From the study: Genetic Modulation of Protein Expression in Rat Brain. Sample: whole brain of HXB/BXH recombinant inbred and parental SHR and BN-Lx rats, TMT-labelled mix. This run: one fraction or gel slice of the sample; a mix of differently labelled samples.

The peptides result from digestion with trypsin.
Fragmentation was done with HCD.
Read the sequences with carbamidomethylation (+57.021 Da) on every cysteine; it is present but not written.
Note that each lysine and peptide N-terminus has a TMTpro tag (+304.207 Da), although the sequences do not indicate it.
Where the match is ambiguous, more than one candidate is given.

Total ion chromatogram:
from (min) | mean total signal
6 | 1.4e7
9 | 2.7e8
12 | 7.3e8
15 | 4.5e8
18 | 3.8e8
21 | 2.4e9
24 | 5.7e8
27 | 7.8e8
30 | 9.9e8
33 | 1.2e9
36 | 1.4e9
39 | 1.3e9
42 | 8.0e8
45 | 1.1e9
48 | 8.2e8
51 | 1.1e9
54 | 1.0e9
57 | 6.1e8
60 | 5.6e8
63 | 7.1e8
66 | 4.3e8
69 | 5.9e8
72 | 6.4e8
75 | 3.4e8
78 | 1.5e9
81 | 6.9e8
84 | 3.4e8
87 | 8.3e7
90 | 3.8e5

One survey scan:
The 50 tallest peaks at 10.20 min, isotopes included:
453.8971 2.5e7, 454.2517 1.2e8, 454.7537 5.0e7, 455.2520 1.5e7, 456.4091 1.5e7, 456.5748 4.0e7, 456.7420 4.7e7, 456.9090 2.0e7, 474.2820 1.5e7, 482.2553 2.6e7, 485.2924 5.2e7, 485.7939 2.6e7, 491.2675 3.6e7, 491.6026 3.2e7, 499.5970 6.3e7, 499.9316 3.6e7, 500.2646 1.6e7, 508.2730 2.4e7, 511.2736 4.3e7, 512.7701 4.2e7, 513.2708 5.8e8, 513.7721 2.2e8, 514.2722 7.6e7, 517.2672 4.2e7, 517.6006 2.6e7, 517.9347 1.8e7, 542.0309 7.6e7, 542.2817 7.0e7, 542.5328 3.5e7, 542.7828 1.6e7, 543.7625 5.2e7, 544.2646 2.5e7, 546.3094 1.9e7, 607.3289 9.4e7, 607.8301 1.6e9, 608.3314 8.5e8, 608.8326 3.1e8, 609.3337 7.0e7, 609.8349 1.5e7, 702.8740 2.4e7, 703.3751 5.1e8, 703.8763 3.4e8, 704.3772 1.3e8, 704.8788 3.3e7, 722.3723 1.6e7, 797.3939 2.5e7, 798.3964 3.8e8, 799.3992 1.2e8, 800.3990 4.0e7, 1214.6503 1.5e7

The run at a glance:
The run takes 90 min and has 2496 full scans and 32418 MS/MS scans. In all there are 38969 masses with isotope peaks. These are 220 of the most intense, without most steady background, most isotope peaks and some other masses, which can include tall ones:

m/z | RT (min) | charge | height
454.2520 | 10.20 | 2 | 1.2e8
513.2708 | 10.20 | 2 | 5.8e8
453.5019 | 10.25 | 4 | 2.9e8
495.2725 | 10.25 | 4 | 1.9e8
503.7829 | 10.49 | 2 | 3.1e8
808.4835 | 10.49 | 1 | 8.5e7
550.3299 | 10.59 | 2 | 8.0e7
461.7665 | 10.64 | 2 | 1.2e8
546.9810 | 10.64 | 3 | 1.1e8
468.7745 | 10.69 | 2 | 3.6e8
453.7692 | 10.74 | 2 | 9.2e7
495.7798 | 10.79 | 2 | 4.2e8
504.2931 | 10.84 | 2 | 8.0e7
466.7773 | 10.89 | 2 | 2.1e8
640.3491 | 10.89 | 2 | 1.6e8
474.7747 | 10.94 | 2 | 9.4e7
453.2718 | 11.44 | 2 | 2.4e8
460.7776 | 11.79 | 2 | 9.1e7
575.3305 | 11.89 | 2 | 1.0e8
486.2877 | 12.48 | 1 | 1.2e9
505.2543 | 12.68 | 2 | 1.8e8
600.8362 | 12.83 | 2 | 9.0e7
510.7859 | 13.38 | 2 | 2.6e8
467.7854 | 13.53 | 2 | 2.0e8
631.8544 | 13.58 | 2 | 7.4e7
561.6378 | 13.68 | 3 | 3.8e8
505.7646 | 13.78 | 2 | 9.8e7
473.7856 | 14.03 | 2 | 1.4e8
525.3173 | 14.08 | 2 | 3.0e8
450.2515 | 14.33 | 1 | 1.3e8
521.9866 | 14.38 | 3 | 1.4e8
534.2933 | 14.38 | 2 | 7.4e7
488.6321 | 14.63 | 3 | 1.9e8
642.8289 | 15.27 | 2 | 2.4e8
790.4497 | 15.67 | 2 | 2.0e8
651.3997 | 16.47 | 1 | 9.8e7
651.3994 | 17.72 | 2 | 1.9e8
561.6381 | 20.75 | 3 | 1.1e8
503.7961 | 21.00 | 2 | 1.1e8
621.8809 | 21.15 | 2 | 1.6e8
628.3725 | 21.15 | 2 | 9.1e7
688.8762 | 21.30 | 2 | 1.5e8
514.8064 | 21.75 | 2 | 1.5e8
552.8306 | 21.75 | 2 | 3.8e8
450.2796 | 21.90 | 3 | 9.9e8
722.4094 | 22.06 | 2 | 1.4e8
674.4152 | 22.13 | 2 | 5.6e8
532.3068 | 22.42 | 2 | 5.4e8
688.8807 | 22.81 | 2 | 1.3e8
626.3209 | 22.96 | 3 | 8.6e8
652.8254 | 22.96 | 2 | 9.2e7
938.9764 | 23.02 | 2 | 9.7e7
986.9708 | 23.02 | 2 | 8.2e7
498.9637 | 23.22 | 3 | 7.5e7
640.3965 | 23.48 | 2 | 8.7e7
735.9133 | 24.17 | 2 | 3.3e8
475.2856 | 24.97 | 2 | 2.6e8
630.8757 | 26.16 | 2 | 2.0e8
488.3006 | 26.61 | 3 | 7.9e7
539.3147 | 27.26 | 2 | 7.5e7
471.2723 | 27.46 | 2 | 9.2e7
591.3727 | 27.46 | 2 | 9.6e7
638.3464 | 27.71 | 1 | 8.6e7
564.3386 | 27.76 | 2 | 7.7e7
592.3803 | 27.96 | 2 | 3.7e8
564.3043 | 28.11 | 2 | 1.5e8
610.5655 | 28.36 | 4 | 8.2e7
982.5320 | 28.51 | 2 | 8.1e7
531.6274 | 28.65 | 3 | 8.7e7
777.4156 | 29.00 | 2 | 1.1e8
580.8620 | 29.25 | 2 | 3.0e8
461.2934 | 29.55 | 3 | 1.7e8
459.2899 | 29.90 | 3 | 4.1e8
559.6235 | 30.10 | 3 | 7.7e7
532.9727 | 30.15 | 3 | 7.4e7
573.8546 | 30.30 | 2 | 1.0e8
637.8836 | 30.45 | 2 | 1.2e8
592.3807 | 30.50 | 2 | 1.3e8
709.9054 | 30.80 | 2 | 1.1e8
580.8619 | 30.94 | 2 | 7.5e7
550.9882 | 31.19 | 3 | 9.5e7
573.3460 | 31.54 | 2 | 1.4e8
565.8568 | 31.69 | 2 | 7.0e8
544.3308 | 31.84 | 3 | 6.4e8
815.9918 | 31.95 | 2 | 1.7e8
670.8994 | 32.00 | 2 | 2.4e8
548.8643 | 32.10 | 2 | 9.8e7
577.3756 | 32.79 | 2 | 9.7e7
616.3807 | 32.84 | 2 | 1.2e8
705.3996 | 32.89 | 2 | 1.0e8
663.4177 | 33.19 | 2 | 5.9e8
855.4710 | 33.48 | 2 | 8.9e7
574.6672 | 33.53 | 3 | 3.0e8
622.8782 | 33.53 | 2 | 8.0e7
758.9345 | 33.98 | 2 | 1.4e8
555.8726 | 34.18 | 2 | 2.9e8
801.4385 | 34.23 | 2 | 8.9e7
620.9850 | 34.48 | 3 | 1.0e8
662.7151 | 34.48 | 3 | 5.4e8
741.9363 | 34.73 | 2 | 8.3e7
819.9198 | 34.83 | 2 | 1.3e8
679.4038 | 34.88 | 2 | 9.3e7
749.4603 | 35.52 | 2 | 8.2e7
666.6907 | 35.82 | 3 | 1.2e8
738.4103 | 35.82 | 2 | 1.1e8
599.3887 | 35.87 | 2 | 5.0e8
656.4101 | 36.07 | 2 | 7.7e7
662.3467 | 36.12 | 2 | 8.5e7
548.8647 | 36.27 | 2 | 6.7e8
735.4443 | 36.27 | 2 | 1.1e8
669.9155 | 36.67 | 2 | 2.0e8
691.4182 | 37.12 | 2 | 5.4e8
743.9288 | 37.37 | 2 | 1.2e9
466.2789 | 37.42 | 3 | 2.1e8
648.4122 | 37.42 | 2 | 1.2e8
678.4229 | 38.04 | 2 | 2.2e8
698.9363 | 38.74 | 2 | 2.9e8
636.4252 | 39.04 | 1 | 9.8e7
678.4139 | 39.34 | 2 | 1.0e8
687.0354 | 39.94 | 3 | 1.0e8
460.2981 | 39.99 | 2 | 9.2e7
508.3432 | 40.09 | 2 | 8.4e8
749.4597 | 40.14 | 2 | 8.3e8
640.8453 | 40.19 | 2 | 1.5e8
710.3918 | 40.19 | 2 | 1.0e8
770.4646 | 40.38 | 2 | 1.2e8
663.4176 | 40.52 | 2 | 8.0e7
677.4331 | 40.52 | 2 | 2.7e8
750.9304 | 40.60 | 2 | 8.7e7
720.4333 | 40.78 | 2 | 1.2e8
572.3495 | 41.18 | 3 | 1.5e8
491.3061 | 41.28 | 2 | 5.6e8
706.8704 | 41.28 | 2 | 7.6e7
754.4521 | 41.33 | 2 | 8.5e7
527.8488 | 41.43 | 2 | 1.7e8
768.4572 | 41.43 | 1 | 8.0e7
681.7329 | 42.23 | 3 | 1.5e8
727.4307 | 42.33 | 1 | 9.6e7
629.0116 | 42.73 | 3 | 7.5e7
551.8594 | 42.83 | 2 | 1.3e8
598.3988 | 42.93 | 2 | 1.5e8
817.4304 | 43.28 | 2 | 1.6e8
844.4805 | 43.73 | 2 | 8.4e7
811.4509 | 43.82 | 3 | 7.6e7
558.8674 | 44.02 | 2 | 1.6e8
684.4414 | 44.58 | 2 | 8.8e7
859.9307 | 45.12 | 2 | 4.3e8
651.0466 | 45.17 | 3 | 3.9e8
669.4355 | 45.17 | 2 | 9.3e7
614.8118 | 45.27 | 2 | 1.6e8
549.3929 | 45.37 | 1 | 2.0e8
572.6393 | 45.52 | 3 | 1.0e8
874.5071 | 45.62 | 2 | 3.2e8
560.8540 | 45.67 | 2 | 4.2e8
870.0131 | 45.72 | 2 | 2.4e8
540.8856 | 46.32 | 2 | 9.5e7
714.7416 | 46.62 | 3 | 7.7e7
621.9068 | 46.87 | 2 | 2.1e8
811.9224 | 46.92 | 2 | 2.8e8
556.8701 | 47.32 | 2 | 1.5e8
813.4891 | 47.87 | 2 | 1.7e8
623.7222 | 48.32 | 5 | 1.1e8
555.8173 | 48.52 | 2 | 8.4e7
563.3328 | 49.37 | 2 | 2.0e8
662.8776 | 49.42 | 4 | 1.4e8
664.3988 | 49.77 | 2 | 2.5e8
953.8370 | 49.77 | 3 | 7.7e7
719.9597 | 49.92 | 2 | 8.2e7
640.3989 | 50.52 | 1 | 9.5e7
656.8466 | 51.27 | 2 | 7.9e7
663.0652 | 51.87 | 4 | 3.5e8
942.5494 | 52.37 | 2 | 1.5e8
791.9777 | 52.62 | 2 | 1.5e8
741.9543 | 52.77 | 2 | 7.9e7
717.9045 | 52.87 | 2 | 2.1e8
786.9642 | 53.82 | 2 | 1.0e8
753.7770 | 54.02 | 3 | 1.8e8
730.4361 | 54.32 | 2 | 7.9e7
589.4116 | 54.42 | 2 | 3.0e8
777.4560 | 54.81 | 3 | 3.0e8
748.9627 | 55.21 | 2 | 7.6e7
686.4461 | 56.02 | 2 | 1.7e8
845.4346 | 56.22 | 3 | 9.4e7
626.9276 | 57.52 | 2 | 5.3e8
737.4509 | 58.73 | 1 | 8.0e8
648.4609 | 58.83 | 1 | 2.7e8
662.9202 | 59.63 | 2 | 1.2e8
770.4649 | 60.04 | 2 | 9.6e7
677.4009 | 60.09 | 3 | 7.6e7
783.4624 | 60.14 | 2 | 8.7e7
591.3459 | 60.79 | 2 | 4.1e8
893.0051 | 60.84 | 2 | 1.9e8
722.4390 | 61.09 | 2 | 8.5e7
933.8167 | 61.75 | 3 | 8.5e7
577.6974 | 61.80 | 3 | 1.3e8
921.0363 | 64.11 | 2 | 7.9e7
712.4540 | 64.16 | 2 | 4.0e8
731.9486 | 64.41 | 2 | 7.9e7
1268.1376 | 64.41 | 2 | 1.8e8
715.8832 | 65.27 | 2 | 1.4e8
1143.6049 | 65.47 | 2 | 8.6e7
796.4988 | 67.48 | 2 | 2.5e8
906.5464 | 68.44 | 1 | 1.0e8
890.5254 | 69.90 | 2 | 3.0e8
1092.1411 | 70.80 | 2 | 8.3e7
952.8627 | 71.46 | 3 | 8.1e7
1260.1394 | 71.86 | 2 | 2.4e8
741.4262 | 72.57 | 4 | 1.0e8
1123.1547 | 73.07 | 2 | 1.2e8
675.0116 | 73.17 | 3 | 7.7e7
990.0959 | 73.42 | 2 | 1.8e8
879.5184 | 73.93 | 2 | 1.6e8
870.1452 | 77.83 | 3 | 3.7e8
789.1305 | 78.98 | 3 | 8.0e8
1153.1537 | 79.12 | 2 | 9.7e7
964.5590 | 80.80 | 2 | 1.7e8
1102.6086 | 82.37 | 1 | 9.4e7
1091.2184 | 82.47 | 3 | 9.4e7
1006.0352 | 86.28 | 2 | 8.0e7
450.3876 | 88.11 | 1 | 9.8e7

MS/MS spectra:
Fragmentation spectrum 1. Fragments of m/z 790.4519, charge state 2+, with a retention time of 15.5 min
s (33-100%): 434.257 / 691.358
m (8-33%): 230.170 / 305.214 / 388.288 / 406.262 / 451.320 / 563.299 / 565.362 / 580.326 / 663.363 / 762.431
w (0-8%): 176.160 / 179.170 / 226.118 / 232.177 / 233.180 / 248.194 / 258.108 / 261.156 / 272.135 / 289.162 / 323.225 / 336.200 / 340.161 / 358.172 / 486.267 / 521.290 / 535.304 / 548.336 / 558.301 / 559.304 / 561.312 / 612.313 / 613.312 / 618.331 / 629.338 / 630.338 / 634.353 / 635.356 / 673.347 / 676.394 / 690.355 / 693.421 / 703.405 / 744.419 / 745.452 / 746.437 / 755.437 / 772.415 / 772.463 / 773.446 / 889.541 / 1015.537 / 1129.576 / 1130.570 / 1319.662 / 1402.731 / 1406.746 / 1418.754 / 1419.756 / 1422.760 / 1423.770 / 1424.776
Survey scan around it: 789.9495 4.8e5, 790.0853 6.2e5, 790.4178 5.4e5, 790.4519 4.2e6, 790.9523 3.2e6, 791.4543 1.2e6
Suggested sequence: EEQVPQNK, probability 99%
Annotation: PQ internal 226.118, EQ internal 258.108, tag ion 305.214, PQN internal 340.161, a(1) 406.262, b(1) 434.257, y(1) 451.320, a(2) 535.304, y(2)-17 548.336, b(2) 563.299, y(2) 565.362, a(3) 663.363, b(3)-18 673.347, y(3)-17 676.394, b(3) 691.358, y(3) 693.421, b(4)-18 772.415, y(4)-18 772.463, y(4)-17 773.446, y(5) 889.541, b(6) 1015.537, b(7) 1129.576

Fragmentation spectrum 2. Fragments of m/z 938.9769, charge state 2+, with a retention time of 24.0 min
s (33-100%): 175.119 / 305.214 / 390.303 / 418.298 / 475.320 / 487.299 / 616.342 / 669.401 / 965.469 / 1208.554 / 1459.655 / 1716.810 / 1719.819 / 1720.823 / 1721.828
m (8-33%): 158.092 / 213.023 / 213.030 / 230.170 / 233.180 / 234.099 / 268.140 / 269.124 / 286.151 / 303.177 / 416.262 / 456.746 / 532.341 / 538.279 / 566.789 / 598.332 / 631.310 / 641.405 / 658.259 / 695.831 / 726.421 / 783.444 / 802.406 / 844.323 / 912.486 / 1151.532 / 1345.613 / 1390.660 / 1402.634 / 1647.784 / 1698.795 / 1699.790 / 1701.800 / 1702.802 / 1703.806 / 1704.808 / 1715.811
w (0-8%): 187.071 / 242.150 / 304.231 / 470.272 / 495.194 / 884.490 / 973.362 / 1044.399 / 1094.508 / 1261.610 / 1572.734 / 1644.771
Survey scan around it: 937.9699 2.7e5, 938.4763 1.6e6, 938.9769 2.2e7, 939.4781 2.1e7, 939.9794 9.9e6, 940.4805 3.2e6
Suggested sequence: IGGHGGEYGEEALQR, probability 99%
Annotation: y(1)-17 158.092, y(1) 175.119, GE internal 187.071, LQ internal 242.150, y(2)-17 286.151, y(2) 303.177, tag ion 305.214, a(1) 390.303, y(3) 416.262, b(1) 418.298, b(7)^2+ 456.746, y(4)-17 470.272, b(2) 475.320, y(4) 487.299, b(3) 532.341, b(8)^2+ 538.279, b(9)^2+ 566.789, y(5)-18 598.332, y(5) 616.342, b(10)^2+ 631.310, a(4) 641.405, b(4) 669.401, b(11)^2+ 695.831, b(5) 726.421, b(6) 783.444, y(7) 802.406, a(7) 884.490, b(7) 912.486, y(8) 965.469, y(9) 1094.508, y(10) 1151.532, y(11) 1208.554, b(10) 1261.610, y(12) 1345.613, b(11) 1390.660, y(13) 1402.634, y(14) 1459.655

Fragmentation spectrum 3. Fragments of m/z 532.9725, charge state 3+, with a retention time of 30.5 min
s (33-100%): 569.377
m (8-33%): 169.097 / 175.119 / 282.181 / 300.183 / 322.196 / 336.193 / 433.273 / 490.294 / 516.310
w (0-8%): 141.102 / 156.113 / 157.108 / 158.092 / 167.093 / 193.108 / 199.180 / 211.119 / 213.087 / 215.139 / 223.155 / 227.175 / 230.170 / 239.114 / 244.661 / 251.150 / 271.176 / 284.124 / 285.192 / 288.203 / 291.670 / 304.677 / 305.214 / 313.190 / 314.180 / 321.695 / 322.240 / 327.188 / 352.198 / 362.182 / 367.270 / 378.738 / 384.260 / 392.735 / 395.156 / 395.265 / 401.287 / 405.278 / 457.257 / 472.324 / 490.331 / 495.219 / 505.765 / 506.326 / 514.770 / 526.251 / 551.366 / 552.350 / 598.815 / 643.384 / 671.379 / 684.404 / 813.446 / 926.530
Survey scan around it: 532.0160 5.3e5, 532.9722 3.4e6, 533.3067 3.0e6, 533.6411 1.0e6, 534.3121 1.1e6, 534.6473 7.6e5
Suggested sequence: QTHIEDPALIR, probability 99%
Annotation: PA-28 internal 141.102, y(1)-18 157.108, y(1)-17 158.092, PA internal 169.097, y(1) 175.119, LI-28 internal 199.180, TH-28 internal 211.119, DP internal 213.087, HI-28 internal 223.155, LI internal 227.175, TH internal 239.114, HI internal 251.150, y(2)-17 271.176, PAL internal 282.181, DPA internal 284.124, y(5)^2+ 285.192, y(2) 288.203, tag ion 305.214, b(3)-18^2+ 327.188, b(3)^2+ 336.193, THI internal 352.198, y(3)-17 384.260, b(4)^2+ 392.735, PALI internal 395.265, y(3) 401.287, a(1) 405.278, b(1) 433.273, b(5)^2+ 457.257, y(4) 472.324, HIED internal 495.219, b(6)-18^2+ 505.765, a(2) 506.326, b(6)^2+ 514.770, b(2)-18 516.310, y(5)-17 552.350, y(5) 569.377, b(8)^2+ 598.815, a(3) 643.384, b(3) 671.379, y(6) 684.404, y(7) 813.446, y(8) 926.530

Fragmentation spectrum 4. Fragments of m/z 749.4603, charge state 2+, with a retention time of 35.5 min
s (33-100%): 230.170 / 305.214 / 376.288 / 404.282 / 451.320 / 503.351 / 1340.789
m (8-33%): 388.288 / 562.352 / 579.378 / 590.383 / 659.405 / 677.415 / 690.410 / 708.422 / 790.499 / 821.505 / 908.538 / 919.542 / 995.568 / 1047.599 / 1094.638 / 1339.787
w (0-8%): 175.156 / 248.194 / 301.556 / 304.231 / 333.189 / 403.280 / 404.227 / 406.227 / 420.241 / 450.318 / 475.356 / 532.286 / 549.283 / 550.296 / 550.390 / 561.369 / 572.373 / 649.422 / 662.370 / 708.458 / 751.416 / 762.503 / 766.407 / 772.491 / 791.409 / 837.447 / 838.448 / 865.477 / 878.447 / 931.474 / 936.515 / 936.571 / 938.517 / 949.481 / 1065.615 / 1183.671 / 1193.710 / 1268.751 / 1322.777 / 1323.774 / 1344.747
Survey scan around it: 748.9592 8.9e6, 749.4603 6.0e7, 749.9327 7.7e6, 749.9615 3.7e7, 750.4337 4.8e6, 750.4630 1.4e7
Suggested sequence: VVSSIEQK, probability 99%
Annotation: tag ion 305.214, a(1) 376.288, b(1) 404.282, y(1) 451.320, a(2) 475.356, b(2) 503.351, y(2)-18 561.369, y(2)-17 562.352, b(3)-18 572.373, y(2) 579.378, b(3) 590.383, a(4) 649.422, b(4)-18 659.405, b(4) 677.415, y(3)-18 690.410, y(3) 708.422, a(5) 762.503, b(5)-18 772.491, b(5) 790.499, y(4) 821.505, y(5) 908.538, b(6) 919.542, y(6) 995.568, b(7) 1047.599, y(7) 1094.638
Apparently also in the isolation window: DEIESAVK (2+), giving b(2) 549.283, y(2) 550.390, b(3) 662.370, y(4) 708.458, b(4) 791.409, b(5) 878.447, b(6) 949.481

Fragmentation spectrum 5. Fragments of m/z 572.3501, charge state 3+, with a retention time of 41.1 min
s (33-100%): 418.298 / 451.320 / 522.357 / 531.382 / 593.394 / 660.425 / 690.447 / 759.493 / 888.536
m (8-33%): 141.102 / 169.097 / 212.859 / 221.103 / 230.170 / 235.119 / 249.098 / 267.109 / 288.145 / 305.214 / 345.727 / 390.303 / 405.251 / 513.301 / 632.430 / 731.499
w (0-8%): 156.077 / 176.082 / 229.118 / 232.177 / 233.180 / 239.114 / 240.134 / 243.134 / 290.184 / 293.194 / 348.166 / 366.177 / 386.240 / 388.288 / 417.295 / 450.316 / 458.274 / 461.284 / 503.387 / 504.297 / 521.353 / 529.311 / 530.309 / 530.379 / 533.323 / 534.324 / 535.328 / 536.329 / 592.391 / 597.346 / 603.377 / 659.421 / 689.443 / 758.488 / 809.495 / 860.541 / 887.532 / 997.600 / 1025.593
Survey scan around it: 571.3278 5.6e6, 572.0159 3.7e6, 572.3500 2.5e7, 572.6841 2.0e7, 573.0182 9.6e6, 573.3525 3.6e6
Suggested sequence: LLEVEHPAAK, probability 99%
Annotation: PA-28 internal 141.102, PA internal 169.097, EV internal 229.118, HP internal 235.119, EH-28 internal 239.114, PAA internal 240.134, LE internal 243.134, EH-18 internal 249.098, EH internal 267.109, tag ion 305.214, y(4)^2+ 345.727, VEH-18 internal 348.166, VEH internal 366.177, a(1) 390.303, b(1) 418.298, y(1) 451.320, a(2) 503.387, b(6)-18^2+ 504.297, b(6)^2+ 513.301, y(2) 522.357, b(2) 531.382, y(3) 593.394, b(8)^2+ 597.346, a(3) 632.430, b(3) 660.425, y(4) 690.447, a(4) 731.499, b(4) 759.493, a(5) 860.541, b(5) 888.536, a(6) 997.600, b(6) 1025.593

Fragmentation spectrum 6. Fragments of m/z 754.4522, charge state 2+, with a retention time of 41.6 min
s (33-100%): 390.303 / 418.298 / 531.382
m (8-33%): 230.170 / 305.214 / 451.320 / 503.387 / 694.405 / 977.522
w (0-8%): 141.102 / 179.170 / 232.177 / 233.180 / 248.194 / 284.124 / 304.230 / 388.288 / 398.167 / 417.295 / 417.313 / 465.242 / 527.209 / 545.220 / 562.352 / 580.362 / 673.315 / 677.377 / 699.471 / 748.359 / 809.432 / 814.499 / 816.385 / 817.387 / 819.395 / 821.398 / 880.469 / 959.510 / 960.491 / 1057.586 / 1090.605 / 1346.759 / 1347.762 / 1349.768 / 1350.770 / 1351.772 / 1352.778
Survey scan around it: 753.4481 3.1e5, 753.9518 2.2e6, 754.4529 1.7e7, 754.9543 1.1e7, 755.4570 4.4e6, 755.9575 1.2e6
Suggested sequence: LIPADNEK, probability 99%
Annotation: PAD internal 284.124, tag ion 305.214, a(1) 390.303, PADN internal 398.167, b(1) 418.298, y(1) 451.320, a(2) 503.387, PADNE internal 527.209, b(2) 531.382, y(2)-18 562.352, y(2) 580.362, y(3)-17 677.377, y(3) 694.405, b(4) 699.471, y(4) 809.432, b(5) 814.499, y(5) 880.469, y(6)-18 959.510, y(6)-17 960.491, y(6) 977.522, b(7) 1057.586, y(7) 1090.605

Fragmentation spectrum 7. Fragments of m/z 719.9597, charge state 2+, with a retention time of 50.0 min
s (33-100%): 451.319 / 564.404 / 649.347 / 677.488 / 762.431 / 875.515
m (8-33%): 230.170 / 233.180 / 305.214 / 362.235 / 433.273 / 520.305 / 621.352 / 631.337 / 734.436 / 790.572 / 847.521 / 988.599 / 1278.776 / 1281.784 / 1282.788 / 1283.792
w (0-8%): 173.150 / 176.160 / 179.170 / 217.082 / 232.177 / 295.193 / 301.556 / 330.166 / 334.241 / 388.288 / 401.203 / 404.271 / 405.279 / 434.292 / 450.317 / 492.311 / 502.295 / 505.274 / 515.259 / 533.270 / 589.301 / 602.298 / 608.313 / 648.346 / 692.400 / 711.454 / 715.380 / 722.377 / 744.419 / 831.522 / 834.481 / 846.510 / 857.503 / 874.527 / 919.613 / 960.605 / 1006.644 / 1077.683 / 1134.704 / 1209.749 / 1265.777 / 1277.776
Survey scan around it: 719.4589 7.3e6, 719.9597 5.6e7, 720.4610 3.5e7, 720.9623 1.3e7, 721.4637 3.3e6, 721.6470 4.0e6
Suggested sequence: GASEILLK, probability 50% or GASEIILK, probability 50%
Annotation, taking the likeliest candidate: SE internal 217.082, tag ion 305.214, SEI internal 330.166, a(1) 334.241, b(1) 362.235, ASEI internal 401.203, a(2) 405.279, b(2) 433.273, y(1)-17 434.292, y(1) 451.319, a(3) 492.311, b(3)-18 502.295, b(3) 520.305, y(2) 564.404, a(4) 621.352, b(4)-18 631.337, b(4) 649.347, y(3) 677.488, a(5) 734.436, b(5)-18 744.419, b(5) 762.431, y(4) 790.572, a(6) 847.521, b(6)-18 857.503, b(6) 875.515, y(5) 919.613, a(7) 960.605, b(7) 988.599, y(6) 1006.644, y(7) 1077.683

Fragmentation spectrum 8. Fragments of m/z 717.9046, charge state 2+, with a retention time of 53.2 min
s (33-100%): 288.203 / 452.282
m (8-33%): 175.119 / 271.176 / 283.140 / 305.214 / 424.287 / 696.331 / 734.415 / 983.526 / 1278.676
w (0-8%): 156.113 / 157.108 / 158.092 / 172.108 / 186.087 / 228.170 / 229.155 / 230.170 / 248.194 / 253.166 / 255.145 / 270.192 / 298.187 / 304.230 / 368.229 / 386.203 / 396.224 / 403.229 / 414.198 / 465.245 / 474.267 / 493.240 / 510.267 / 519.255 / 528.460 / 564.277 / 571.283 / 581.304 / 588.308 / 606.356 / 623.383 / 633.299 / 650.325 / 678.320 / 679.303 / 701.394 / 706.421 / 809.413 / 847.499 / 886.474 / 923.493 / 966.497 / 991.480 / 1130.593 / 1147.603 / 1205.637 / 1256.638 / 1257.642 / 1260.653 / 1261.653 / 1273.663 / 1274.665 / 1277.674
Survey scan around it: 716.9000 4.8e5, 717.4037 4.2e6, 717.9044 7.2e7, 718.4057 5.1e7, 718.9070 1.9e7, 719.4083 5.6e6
Suggested sequence: FPGQLNADLR, probability 99%
Annotation: y(1)-18 157.108, y(1)-17 158.092, y(1) 175.119, GQ internal 186.087, y(2)-18 270.192, y(2)-17 271.176, PGQ internal 283.140, y(2) 288.203, tag ion 305.214, y(3)-17 386.203, PGQL internal 396.224, y(3) 403.229, LNAD internal 414.198, a(1) 424.287, b(1) 452.282, y(4) 474.267, PGQLN internal 510.267, y(5)-17 571.283, PGQLNA internal 581.304, y(5) 588.308, b(3) 606.356, y(6) 701.394, a(4) 706.421, b(4) 734.415, b(5) 847.499, y(8) 886.474, y(9)-17 966.497, y(9) 983.526, b(8) 1147.603

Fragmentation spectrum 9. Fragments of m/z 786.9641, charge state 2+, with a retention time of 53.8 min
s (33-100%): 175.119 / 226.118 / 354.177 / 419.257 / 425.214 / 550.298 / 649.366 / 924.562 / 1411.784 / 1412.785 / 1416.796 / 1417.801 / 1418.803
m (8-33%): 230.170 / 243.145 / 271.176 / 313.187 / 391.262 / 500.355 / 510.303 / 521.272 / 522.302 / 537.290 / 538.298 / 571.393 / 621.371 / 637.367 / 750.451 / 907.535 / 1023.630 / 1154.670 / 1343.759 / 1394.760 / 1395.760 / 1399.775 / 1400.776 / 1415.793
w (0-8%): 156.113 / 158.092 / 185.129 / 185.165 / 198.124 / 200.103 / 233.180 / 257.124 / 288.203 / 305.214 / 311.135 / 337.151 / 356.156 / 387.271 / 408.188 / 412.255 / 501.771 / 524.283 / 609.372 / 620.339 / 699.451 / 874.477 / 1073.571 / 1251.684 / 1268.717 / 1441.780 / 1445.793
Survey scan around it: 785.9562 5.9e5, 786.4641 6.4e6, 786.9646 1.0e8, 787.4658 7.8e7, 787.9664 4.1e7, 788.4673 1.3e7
Suggested sequence: NMVPQQALVIR, probability 99%
Annotation: y(1)-17 158.092, y(1) 175.119, AL internal 185.129, PQ-28 internal 198.124, QA internal 200.103, PQ internal 226.118, QQ internal 257.124, y(2)-17 271.176, y(2) 288.203, tag ion 305.214, QAL internal 313.187, PQQ internal 354.177, y(3) 387.271, a(1) 391.262, QALV internal 412.255, b(1) 419.257, PQQA internal 425.214, y(4) 500.355, a(2) 522.302, PQQAL internal 538.298, b(2) 550.298, y(5) 571.393, a(3) 621.371, PQQALV internal 637.367, b(3) 649.366, y(6) 699.451, b(5) 874.477, y(8)-17 907.535, y(8) 924.562, y(9) 1023.630, b(7) 1073.571, y(10) 1154.670

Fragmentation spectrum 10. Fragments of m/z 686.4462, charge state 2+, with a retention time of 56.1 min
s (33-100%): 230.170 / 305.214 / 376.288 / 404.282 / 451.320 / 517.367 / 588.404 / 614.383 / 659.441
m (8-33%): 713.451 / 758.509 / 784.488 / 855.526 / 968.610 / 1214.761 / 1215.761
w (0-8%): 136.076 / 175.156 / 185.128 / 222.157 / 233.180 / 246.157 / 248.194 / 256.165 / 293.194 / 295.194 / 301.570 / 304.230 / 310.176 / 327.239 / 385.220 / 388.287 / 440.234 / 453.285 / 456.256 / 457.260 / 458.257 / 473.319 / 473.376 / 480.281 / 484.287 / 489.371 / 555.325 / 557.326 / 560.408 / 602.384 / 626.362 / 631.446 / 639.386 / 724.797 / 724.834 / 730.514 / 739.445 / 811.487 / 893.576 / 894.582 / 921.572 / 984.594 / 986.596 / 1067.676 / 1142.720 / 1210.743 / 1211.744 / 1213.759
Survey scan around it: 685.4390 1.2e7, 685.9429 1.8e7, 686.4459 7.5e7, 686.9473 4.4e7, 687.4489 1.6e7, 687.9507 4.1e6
Suggested sequence: VLAAVYK, probability 98%
Annotation: imm Y 136.076, LA internal 185.128, LAA internal 256.165, tag ion 305.214, a(1) 376.288, b(1) 404.282, y(1) 451.320, a(2) 489.371, b(2) 517.367, a(3) 560.408, b(3) 588.404, y(2) 614.383, a(4) 631.446, b(4) 659.441, y(3) 713.451, a(5) 730.514, b(5) 758.509, y(4) 784.488, y(5) 855.526, a(6) 893.576, b(6) 921.572, y(6) 968.610

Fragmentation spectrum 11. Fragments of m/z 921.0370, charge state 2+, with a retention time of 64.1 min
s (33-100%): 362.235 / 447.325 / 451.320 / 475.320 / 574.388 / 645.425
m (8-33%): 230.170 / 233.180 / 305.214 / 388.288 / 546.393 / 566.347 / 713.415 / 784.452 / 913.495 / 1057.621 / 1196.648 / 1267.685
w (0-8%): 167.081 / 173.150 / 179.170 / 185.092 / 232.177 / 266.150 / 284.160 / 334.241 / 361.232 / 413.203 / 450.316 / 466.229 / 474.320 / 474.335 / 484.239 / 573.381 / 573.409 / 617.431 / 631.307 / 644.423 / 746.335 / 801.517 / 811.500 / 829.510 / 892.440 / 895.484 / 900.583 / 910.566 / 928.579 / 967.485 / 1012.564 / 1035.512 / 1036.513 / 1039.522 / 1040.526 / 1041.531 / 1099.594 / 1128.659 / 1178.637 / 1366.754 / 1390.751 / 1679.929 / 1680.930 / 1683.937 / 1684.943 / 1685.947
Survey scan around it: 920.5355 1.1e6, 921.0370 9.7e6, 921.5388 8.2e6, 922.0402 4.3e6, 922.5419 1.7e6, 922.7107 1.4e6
Suggested sequence: GIVAPSVEAFDK, probability 99%
Annotation: PS-18 internal 167.081, PS internal 185.092, PSV-18 internal 266.150, PSV internal 284.160, tag ion 305.214, a(1) 334.241, b(1) 362.235, PSVE internal 413.203, a(2) 447.325, y(1) 451.320, b(2) 475.320, PSVEA internal 484.239, a(3) 546.393, y(2) 566.347, b(3) 574.388, a(4) 617.431, PSVEAF internal 631.307, b(4) 645.425, y(3) 713.415, y(4) 784.452, a(6) 801.517, b(6)-18 811.500, b(6) 829.510, y(5)-18 895.484, a(7) 900.583, b(7)-18 910.566, y(5) 913.495, b(7) 928.579, y(6) 1012.564, b(8) 1057.621, y(7) 1099.594, b(9) 1128.659, y(8)-18 1178.637, y(8) 1196.648, y(9) 1267.685, y(10) 1366.754, b(11) 1390.751

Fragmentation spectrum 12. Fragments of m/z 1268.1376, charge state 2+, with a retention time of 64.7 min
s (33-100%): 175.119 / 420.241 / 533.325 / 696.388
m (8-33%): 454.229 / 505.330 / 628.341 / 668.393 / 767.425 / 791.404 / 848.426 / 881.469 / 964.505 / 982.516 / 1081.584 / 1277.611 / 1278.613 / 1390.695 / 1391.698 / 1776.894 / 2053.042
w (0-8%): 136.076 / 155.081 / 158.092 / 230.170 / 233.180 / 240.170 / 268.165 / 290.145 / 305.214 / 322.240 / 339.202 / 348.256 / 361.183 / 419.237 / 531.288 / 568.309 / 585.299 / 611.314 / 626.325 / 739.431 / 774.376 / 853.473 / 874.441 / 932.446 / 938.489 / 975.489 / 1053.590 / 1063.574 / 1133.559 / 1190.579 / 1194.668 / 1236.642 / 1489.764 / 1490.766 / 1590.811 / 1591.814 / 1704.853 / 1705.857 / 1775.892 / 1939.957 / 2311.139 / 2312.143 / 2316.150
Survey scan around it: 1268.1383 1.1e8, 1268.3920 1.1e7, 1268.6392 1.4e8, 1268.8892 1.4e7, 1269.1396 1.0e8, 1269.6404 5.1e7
Suggested sequence: DLYANTVLSGGTTM(ox)YPGIADR, probability 99%
Annotation: imm Y 136.076, PG internal 155.081, y(1)-17 158.092, y(1) 175.119, PGI internal 268.165, y(2) 290.145, tag ion 305.214, PGIA internal 339.202, y(3) 361.183, b(1) 420.241, PGIAD internal 454.229, a(2) 505.330, y(5) 531.288, b(2) 533.325, y(6)-17 611.314, y(6) 628.341, a(3) 668.393, b(3) 696.388, a(4) 739.431, b(4) 767.425, y(7)-17 774.376, y(7) 791.404, a(5) 853.473, y(8)-64 874.441, b(5) 881.469, b(6)-18 964.505, y(9)-64 975.489, b(6) 982.516, a(7) 1053.590, b(7)-18 1063.574, b(7) 1081.584, y(11)-64 1133.559, y(12)-64 1190.579, b(8) 1194.668, y(13)-64 1277.611, y(13)-64 13C 1278.613, y(14)-64 1390.695, y(14)-64 13C 1391.698, y(15)-64 1489.764, y(15)-64 13C 1490.766, y(16)-64 1590.811, y(16)-64 13C 1591.814, y(17)-64 1704.853, y(17)-64 13C 1705.857, y(18)-64 1775.892, y(18)-64 13C 1776.894

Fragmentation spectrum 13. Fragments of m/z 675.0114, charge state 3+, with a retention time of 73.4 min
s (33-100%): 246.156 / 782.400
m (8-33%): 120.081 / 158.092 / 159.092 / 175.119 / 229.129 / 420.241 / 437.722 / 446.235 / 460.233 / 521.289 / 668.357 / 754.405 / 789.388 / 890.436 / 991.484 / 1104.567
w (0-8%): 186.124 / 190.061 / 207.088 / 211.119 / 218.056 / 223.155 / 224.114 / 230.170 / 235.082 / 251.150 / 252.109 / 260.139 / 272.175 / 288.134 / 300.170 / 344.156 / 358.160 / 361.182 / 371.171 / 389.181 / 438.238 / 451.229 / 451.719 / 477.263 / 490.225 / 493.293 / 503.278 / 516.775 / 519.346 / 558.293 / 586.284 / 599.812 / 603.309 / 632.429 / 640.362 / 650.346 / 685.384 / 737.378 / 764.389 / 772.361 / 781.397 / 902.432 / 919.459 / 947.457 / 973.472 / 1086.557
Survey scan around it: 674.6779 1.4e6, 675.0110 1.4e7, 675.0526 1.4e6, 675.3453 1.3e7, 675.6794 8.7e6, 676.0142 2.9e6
Suggested sequence: DTFNHLTTWLEDAR, probability 99%
Annotation: imm F 120.081, y(1)-17 158.092, imm W 159.092, y(1) 175.119, HL-28 internal 223.155, NH-28 internal 224.114, y(2)-17 229.129, y(2) 246.156, HL internal 251.150, NH internal 252.109, TW-28 internal 260.139, WL-28 internal 272.175, TW internal 288.134, WL internal 300.170, y(3)-17 344.156, LED internal 358.160, y(3) 361.182, TTW-18 internal 371.171, TTW internal 389.181, b(1) 420.241, b(5)-18^2+ 451.229, b(5)-17^2+ 451.719, b(5)^2+ 460.233, y(4) 490.225, a(2) 493.293, b(2)-18 503.278, b(6)^2+ 516.775, b(2) 521.289, b(7)-18^2+ 558.293, y(5)-17 586.284, y(5) 603.309, a(3) 640.362, b(3)-18 650.346, b(3) 668.357, a(4) 754.405, b(4)-18 764.389, y(6)-17 772.361, b(4) 782.400, y(6) 789.388, y(7) 890.436, b(5)-17 902.432, b(5) 919.459, y(8)-18 973.472, y(8) 991.484, y(9)-18 1086.557, y(9) 1104.567

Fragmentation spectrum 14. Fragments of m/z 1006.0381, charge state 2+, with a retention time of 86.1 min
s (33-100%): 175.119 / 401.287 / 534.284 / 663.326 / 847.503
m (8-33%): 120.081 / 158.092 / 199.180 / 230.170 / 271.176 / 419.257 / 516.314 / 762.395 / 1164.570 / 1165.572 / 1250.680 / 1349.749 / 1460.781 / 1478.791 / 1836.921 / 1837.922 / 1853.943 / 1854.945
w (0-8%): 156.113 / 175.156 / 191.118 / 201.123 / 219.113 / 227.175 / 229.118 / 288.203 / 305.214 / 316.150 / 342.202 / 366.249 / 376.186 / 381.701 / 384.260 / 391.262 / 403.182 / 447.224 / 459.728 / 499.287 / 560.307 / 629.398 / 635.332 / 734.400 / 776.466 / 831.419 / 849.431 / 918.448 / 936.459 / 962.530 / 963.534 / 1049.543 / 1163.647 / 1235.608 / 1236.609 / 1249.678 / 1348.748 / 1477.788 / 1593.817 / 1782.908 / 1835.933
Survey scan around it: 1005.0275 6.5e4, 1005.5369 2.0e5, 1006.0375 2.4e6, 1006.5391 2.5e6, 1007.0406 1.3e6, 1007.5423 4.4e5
Suggested sequence: NDEVSSLDAFLDLIR, probability 99%
Annotation: imm F 120.081, y(1)-17 158.092, y(1) 175.119, AF-28 internal 191.118, LI-28 internal 199.180, SL internal 201.123, AF internal 219.113, LI internal 227.175, EV internal 229.118, y(2)-17 271.176, y(2) 288.203, tag ion 305.214, EVS internal 316.150, LDL internal 342.202, FLD internal 376.186, y(3)-17 384.260, a(1) 391.262, y(3) 401.287, EVSS internal 403.182, b(1) 419.257, LDAF internal 447.224, y(4)-17 499.287, y(4) 516.314, b(2) 534.284, y(5) 629.398, a(3) 635.332, b(3) 663.326, a(4) 734.400, b(4) 762.395, y(6) 776.466, b(5)-18 831.419, y(7) 847.503, b(5) 849.431, b(6)-18 918.448, b(6) 936.459, y(8) 962.530, b(7) 1049.543, b(8) 1164.570, b(8) 13C 1165.572, b(9) 1235.608, y(11) 1249.678, y(12) 1348.748, y(13) 1477.788

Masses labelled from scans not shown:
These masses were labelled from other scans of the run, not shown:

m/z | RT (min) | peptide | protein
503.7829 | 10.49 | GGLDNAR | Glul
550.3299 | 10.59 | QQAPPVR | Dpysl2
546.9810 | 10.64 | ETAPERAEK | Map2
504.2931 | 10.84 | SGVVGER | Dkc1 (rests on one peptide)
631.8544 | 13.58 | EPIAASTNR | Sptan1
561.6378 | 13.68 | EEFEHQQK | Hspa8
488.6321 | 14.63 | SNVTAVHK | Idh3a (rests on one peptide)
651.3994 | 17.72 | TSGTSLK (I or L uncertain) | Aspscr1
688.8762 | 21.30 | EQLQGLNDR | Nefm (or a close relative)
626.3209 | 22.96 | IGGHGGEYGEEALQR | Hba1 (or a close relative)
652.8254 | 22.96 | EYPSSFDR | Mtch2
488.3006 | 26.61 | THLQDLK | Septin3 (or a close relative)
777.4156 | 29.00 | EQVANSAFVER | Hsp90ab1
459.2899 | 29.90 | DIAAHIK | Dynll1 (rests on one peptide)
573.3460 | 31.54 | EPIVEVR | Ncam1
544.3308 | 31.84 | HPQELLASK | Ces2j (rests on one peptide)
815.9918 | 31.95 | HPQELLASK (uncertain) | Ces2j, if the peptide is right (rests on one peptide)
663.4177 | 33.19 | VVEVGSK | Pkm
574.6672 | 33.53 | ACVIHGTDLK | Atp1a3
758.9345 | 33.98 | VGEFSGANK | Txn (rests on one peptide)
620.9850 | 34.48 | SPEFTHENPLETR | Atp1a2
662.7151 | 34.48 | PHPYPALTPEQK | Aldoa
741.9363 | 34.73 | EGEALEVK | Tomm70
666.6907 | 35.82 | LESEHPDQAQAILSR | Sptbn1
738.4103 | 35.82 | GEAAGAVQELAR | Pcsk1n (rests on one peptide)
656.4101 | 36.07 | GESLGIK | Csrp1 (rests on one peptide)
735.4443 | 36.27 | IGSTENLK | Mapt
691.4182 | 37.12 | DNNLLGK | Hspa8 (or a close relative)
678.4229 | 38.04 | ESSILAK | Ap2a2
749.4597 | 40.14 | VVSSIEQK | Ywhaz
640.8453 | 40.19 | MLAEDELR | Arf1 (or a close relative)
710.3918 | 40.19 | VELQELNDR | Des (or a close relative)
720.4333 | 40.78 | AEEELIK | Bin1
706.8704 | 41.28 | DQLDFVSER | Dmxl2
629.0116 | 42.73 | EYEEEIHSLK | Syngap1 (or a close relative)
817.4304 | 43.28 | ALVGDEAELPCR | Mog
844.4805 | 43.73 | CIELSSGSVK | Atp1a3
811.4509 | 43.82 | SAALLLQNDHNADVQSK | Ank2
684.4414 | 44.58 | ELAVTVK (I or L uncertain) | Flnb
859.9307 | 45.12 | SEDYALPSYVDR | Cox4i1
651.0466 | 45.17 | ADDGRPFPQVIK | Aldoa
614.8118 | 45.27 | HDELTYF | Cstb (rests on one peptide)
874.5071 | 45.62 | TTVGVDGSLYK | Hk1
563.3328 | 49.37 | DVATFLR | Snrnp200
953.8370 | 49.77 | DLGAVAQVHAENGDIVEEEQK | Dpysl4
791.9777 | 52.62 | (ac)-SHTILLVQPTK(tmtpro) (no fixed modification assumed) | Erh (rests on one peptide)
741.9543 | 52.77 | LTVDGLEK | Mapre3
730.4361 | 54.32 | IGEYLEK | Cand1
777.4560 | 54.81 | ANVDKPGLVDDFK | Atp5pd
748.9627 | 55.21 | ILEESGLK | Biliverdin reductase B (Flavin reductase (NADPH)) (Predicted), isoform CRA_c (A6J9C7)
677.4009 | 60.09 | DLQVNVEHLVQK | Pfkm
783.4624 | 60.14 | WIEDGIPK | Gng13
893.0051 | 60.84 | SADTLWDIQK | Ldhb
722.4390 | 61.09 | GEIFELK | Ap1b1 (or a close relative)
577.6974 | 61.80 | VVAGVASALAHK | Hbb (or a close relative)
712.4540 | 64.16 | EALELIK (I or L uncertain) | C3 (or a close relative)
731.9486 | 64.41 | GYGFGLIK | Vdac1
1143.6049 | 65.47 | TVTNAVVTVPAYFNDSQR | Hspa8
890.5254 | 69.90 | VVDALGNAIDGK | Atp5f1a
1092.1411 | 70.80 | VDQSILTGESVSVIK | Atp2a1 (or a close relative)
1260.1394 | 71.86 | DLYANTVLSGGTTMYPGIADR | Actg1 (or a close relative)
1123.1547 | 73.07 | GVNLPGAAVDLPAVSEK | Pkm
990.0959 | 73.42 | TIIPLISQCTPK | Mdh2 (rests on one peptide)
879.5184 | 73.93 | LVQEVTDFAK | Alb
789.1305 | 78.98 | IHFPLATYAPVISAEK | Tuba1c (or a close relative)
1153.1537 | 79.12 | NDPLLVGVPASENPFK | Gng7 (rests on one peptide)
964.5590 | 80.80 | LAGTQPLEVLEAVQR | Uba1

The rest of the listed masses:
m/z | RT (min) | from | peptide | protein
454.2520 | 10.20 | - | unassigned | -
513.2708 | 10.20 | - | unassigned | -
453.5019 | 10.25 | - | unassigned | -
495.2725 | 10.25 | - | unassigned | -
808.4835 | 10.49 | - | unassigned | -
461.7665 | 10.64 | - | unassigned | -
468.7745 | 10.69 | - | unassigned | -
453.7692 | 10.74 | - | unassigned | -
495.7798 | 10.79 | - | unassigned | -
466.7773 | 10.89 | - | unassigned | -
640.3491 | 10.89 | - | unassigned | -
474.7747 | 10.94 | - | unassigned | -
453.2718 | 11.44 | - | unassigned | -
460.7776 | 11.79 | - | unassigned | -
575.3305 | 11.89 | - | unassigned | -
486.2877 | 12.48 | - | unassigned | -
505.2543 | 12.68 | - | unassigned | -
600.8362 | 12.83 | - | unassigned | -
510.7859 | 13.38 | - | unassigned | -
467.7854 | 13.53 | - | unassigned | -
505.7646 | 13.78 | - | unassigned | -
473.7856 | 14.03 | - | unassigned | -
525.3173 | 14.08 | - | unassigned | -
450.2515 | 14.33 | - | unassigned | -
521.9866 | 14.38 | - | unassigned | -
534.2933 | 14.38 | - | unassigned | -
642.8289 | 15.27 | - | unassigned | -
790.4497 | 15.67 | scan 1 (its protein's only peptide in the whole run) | EEQVPQNK | Ldha (rests on one peptide)
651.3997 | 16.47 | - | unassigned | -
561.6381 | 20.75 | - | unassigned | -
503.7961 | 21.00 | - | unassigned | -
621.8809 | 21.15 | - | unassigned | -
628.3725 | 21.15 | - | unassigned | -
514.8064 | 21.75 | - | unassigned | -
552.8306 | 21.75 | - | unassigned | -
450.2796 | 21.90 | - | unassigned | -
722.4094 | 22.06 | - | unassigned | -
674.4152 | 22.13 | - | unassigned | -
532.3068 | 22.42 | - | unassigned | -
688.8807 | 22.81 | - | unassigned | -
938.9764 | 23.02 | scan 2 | IGGHGGEYGEEALQR | Hba1 (or a close relative)
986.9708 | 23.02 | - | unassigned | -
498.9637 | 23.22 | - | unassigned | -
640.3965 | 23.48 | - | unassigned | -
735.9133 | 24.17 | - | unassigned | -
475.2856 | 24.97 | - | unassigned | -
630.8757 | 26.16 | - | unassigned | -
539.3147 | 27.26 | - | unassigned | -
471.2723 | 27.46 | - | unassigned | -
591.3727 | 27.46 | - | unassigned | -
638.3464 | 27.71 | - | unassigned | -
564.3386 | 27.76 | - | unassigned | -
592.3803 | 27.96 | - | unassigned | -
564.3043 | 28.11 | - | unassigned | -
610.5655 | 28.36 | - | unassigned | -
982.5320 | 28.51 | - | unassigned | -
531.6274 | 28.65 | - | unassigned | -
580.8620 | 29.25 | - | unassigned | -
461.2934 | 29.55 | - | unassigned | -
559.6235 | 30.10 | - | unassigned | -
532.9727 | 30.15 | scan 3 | QTHIEDPALIR | Ndufb4
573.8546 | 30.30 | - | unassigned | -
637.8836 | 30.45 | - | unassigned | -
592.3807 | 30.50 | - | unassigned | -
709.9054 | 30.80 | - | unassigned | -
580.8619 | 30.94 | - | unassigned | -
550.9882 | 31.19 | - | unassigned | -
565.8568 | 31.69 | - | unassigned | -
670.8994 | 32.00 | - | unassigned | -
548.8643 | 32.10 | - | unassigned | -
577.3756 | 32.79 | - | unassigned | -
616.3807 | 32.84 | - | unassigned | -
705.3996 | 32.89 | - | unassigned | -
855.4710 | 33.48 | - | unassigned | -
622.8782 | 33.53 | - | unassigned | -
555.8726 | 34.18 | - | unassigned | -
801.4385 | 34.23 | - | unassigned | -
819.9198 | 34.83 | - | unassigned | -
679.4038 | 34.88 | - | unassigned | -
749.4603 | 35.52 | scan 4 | VVSSIEQK | Ywhaz
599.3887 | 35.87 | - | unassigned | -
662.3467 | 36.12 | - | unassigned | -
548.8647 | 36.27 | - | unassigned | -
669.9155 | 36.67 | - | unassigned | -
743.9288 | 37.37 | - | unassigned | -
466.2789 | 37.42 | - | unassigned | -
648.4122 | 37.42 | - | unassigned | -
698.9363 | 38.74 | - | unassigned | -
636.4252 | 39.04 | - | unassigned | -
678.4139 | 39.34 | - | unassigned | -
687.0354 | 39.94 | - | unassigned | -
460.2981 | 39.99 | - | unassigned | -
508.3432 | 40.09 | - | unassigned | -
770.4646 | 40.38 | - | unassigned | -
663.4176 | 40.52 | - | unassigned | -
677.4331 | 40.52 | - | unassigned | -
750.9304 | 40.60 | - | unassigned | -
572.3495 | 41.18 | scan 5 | LLEVEHPAAK | Tcp1
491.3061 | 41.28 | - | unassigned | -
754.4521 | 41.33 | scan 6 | LIPADNEK | Dlat
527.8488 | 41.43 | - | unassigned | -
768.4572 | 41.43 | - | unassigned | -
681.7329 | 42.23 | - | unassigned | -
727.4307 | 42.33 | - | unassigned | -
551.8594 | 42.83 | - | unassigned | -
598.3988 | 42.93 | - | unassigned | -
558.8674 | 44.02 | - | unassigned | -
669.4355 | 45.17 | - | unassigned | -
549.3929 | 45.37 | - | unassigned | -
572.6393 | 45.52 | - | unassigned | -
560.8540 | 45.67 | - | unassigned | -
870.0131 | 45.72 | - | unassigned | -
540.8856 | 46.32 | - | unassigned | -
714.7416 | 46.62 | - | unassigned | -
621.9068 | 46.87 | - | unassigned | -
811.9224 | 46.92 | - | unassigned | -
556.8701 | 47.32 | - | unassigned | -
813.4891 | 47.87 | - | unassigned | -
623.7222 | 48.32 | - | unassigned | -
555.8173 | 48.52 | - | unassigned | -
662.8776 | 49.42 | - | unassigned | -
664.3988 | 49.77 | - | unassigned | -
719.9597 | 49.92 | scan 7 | GASEILLK (I or L uncertain) | Atp2b1 (or a close relative)
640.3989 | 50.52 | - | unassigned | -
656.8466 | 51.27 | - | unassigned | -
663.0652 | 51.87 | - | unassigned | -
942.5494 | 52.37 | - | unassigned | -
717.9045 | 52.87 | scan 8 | FPGQLNADLR | Tubb5 (or a close relative)
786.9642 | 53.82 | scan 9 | NMVPQQALVIR | Atp1a3 (or a close relative)
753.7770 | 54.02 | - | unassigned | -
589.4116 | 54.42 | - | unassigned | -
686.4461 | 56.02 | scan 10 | VLAAVYK | Aldoa (or a close relative)
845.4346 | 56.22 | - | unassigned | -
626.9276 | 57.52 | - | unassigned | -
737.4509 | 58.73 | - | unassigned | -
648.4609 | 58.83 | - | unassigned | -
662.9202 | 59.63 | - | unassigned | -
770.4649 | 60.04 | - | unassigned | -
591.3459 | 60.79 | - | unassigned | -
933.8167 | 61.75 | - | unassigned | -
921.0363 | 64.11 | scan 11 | GIVAPSVEAFDK | Cap2
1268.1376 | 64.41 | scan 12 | DLYANTVLSGGTTM(ox)YPGIADR | Actg1 (or a close relative)
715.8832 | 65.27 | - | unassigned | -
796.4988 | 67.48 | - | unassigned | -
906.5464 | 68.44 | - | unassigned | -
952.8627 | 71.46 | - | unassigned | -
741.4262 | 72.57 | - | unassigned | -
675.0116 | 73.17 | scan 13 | DTFNHLTTWLEDAR | Rab2a
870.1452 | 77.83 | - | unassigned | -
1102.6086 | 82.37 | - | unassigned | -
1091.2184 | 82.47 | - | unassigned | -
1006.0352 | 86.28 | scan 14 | NDEVSSLDAFLDLIR | Slc1a2
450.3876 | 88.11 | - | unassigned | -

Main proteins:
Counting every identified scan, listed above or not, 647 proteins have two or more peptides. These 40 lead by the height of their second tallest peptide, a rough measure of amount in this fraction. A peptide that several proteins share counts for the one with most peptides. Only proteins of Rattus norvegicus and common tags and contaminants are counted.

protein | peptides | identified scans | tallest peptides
Fructose-bisphosphate aldolase A (Aldoa, P05065) | 7 | 37 | 5.4e8 3.9e8 1.7e8
Heat shock cognate 71 kDa protein (Hspa8, P63018) | 8 | 44 | 5.4e8 3.8e8 8.6e7
Pyruvate kinase PKM (Pkm, P11980) | 4 | 13 | 5.9e8 1.2e8 6.1e7
Sodium/potassium-transporting ATPase subunit alpha-3 (Atp1a3, P06687) | 10 | 39 | 3.0e8 1.0e8 8.4e7
Actin, cytoplasmic 2 (Actg1, P63259) (or a close relative) | 5 | 87 | 2.4e8 8.5e7 3.8e7
ADP-ribosylation factor 1 (Arf1, P84079) (or a close relative) | 3 | 23 | 1.5e8 7.9e7 8.2e6
Spectrin alpha chain, non-erythrocytic 1 (Sptan1, P16086) | 22 | 51 | 8.7e7 7.4e7 2.9e7
Spectrin beta chain (Sptbn1, A6JQC5) | 11 | 22 | 1.2e8 7.0e7 5.9e7
Hemoglobin subunit beta-1 (Hbb, P02091) (or a close relative) | 7 | 16 | 1.3e8 6.4e7 3.1e7
T-complex protein 1 subunit delta (Cct4, Q7TPB1) | 4 | 5 | 7.0e7 5.5e7 4.8e5
Transketolase (Tkt, P50137) | 2 | 3 | 6.8e7 5.3e7
Adenylyl cyclase-associated protein 2 (Cap2, P52481) | 4 | 11 | 7.9e7 4.2e7 1.8e7
Heat shock protein HSP 90-alpha (Hsp90aa1, P82995) | 8 | 15 | 5.2e7 4.0e7 1.6e7
Sodium/potassium-transporting ATPase subunit alpha-2 (Atp1a2, P06686) | 4 | 16 | 1.0e8 3.9e7 1.4e6
Microtubule-associated protein tau (Mapt, P19332) | 2 | 5 | 1.1e8 3.9e7
Inositol 1,4,5-trisphosphate-gated calcium channel ITPR1 (Itpr1, P29994) | 2 | 2 | 9.2e7 3.9e7
Non-selective voltage-gated ion channel VDAC1 (Vdac1, Q9Z2L0) | 2 | 5 | 7.9e7 3.7e7
Neurofilament medium polypeptide (Nefm, P12839) | 7 | 19 | 1.5e8 3.6e7 9.7e6
ATP synthase peripheral stalk subunit d, mitochondrial (Atp5pd, P31399) | 2 | 10 | 3.0e8 3.5e7
Large ribosomal subunit protein eL6 (Rpl6, P21533) | 3 | 6 | 4.3e7 3.2e7 1.2e7
T-complex protein 1 subunit alpha (Tcp1, P28480) | 2 | 4 | 1.5e8 3.2e7
ATP-dependent 6-phosphofructokinase, muscle type (Pfkm, P47858) | 4 | 14 | 7.6e7 3.1e7 8.7e6
Glial fibrillary acidic protein (Gfap, P47819) | 6 | 12 | 4.5e7 3.1e7 5.7e6
MICOS complex subunit Mic60 (Immt, Q3KR86) | 3 | 4 | 3.8e7 3.0e7 1.5e6
Ankyrin 2 (Ank2, A0A0G2KAS9) | 8 | 15 | 7.6e7 2.9e7 1.3e7
Dihydropyrimidinase-related protein 2 (Dpysl2, P47942) | 6 | 11 | 8.0e7 2.9e7 7.6e6
Dynamin-1 (Dnm1, P21575) | 9 | 17 | 4.6e7 2.8e7 1.5e7
Aconitate hydratase, mitochondrial (Aco2, Q9ER34) | 6 | 16 | 4.4e7 2.8e7 5.8e6
Isoform 2 of Tropomyosin alpha-1 chain (Tpm1, P04692-2) (or a close relative) | 2 | 7 | 3.8e7 2.8e7
Microtubule-associated protein RP/EB family member 3 (Mapre3, Q5XIT1) | 3 | 5 | 7.9e7 2.7e7 0
Myosin-10 (Myh10, Q9JLT0) | 9 | 19 | 1.6e8 2.6e7 1.5e7
NADH dehydrogenase [ubiquinone] 1 beta subcomplex subunit 4 (Ndufb4, A0A8I5ZPY8) | 2 | 8 | 7.4e7 2.6e7
Spectrin beta chain, non-erythrocytic 2 (Sptbn2, Q9QWN8) | 7 | 23 | 5.7e7 2.5e7 2.5e7
Peroxiredoxin-1 (Prdx1, Q63716) | 2 | 11 | 4.5e7 2.5e7
14-3-3 protein zeta/delta (Ywhaz, P63102) | 6 | 26 | 8.3e8 2.4e7 7.7e6
Syntaxin-1B (Stx1b, P61265) | 3 | 20 | 7.0e7 2.4e7 1.0e7
Tubulin beta-5 chain (Tubb5, P69897) (or a close relative) | 8 | 19 | 2.1e8 2.4e7 9.2e6
Cytoplasmic dynein 1 heavy chain 1 (Dync1h1, P38650) | 13 | 21 | 2.9e7 2.2e7 1.6e7
Microtubule-associated protein 2 (Map2, P15146) | 10 | 16 | 1.1e8 2.2e7 5.5e6
Microtubule-associated protein 1B (Map1b, P15205) | 7 | 24 | 3.8e7 2.1e7 1.4e7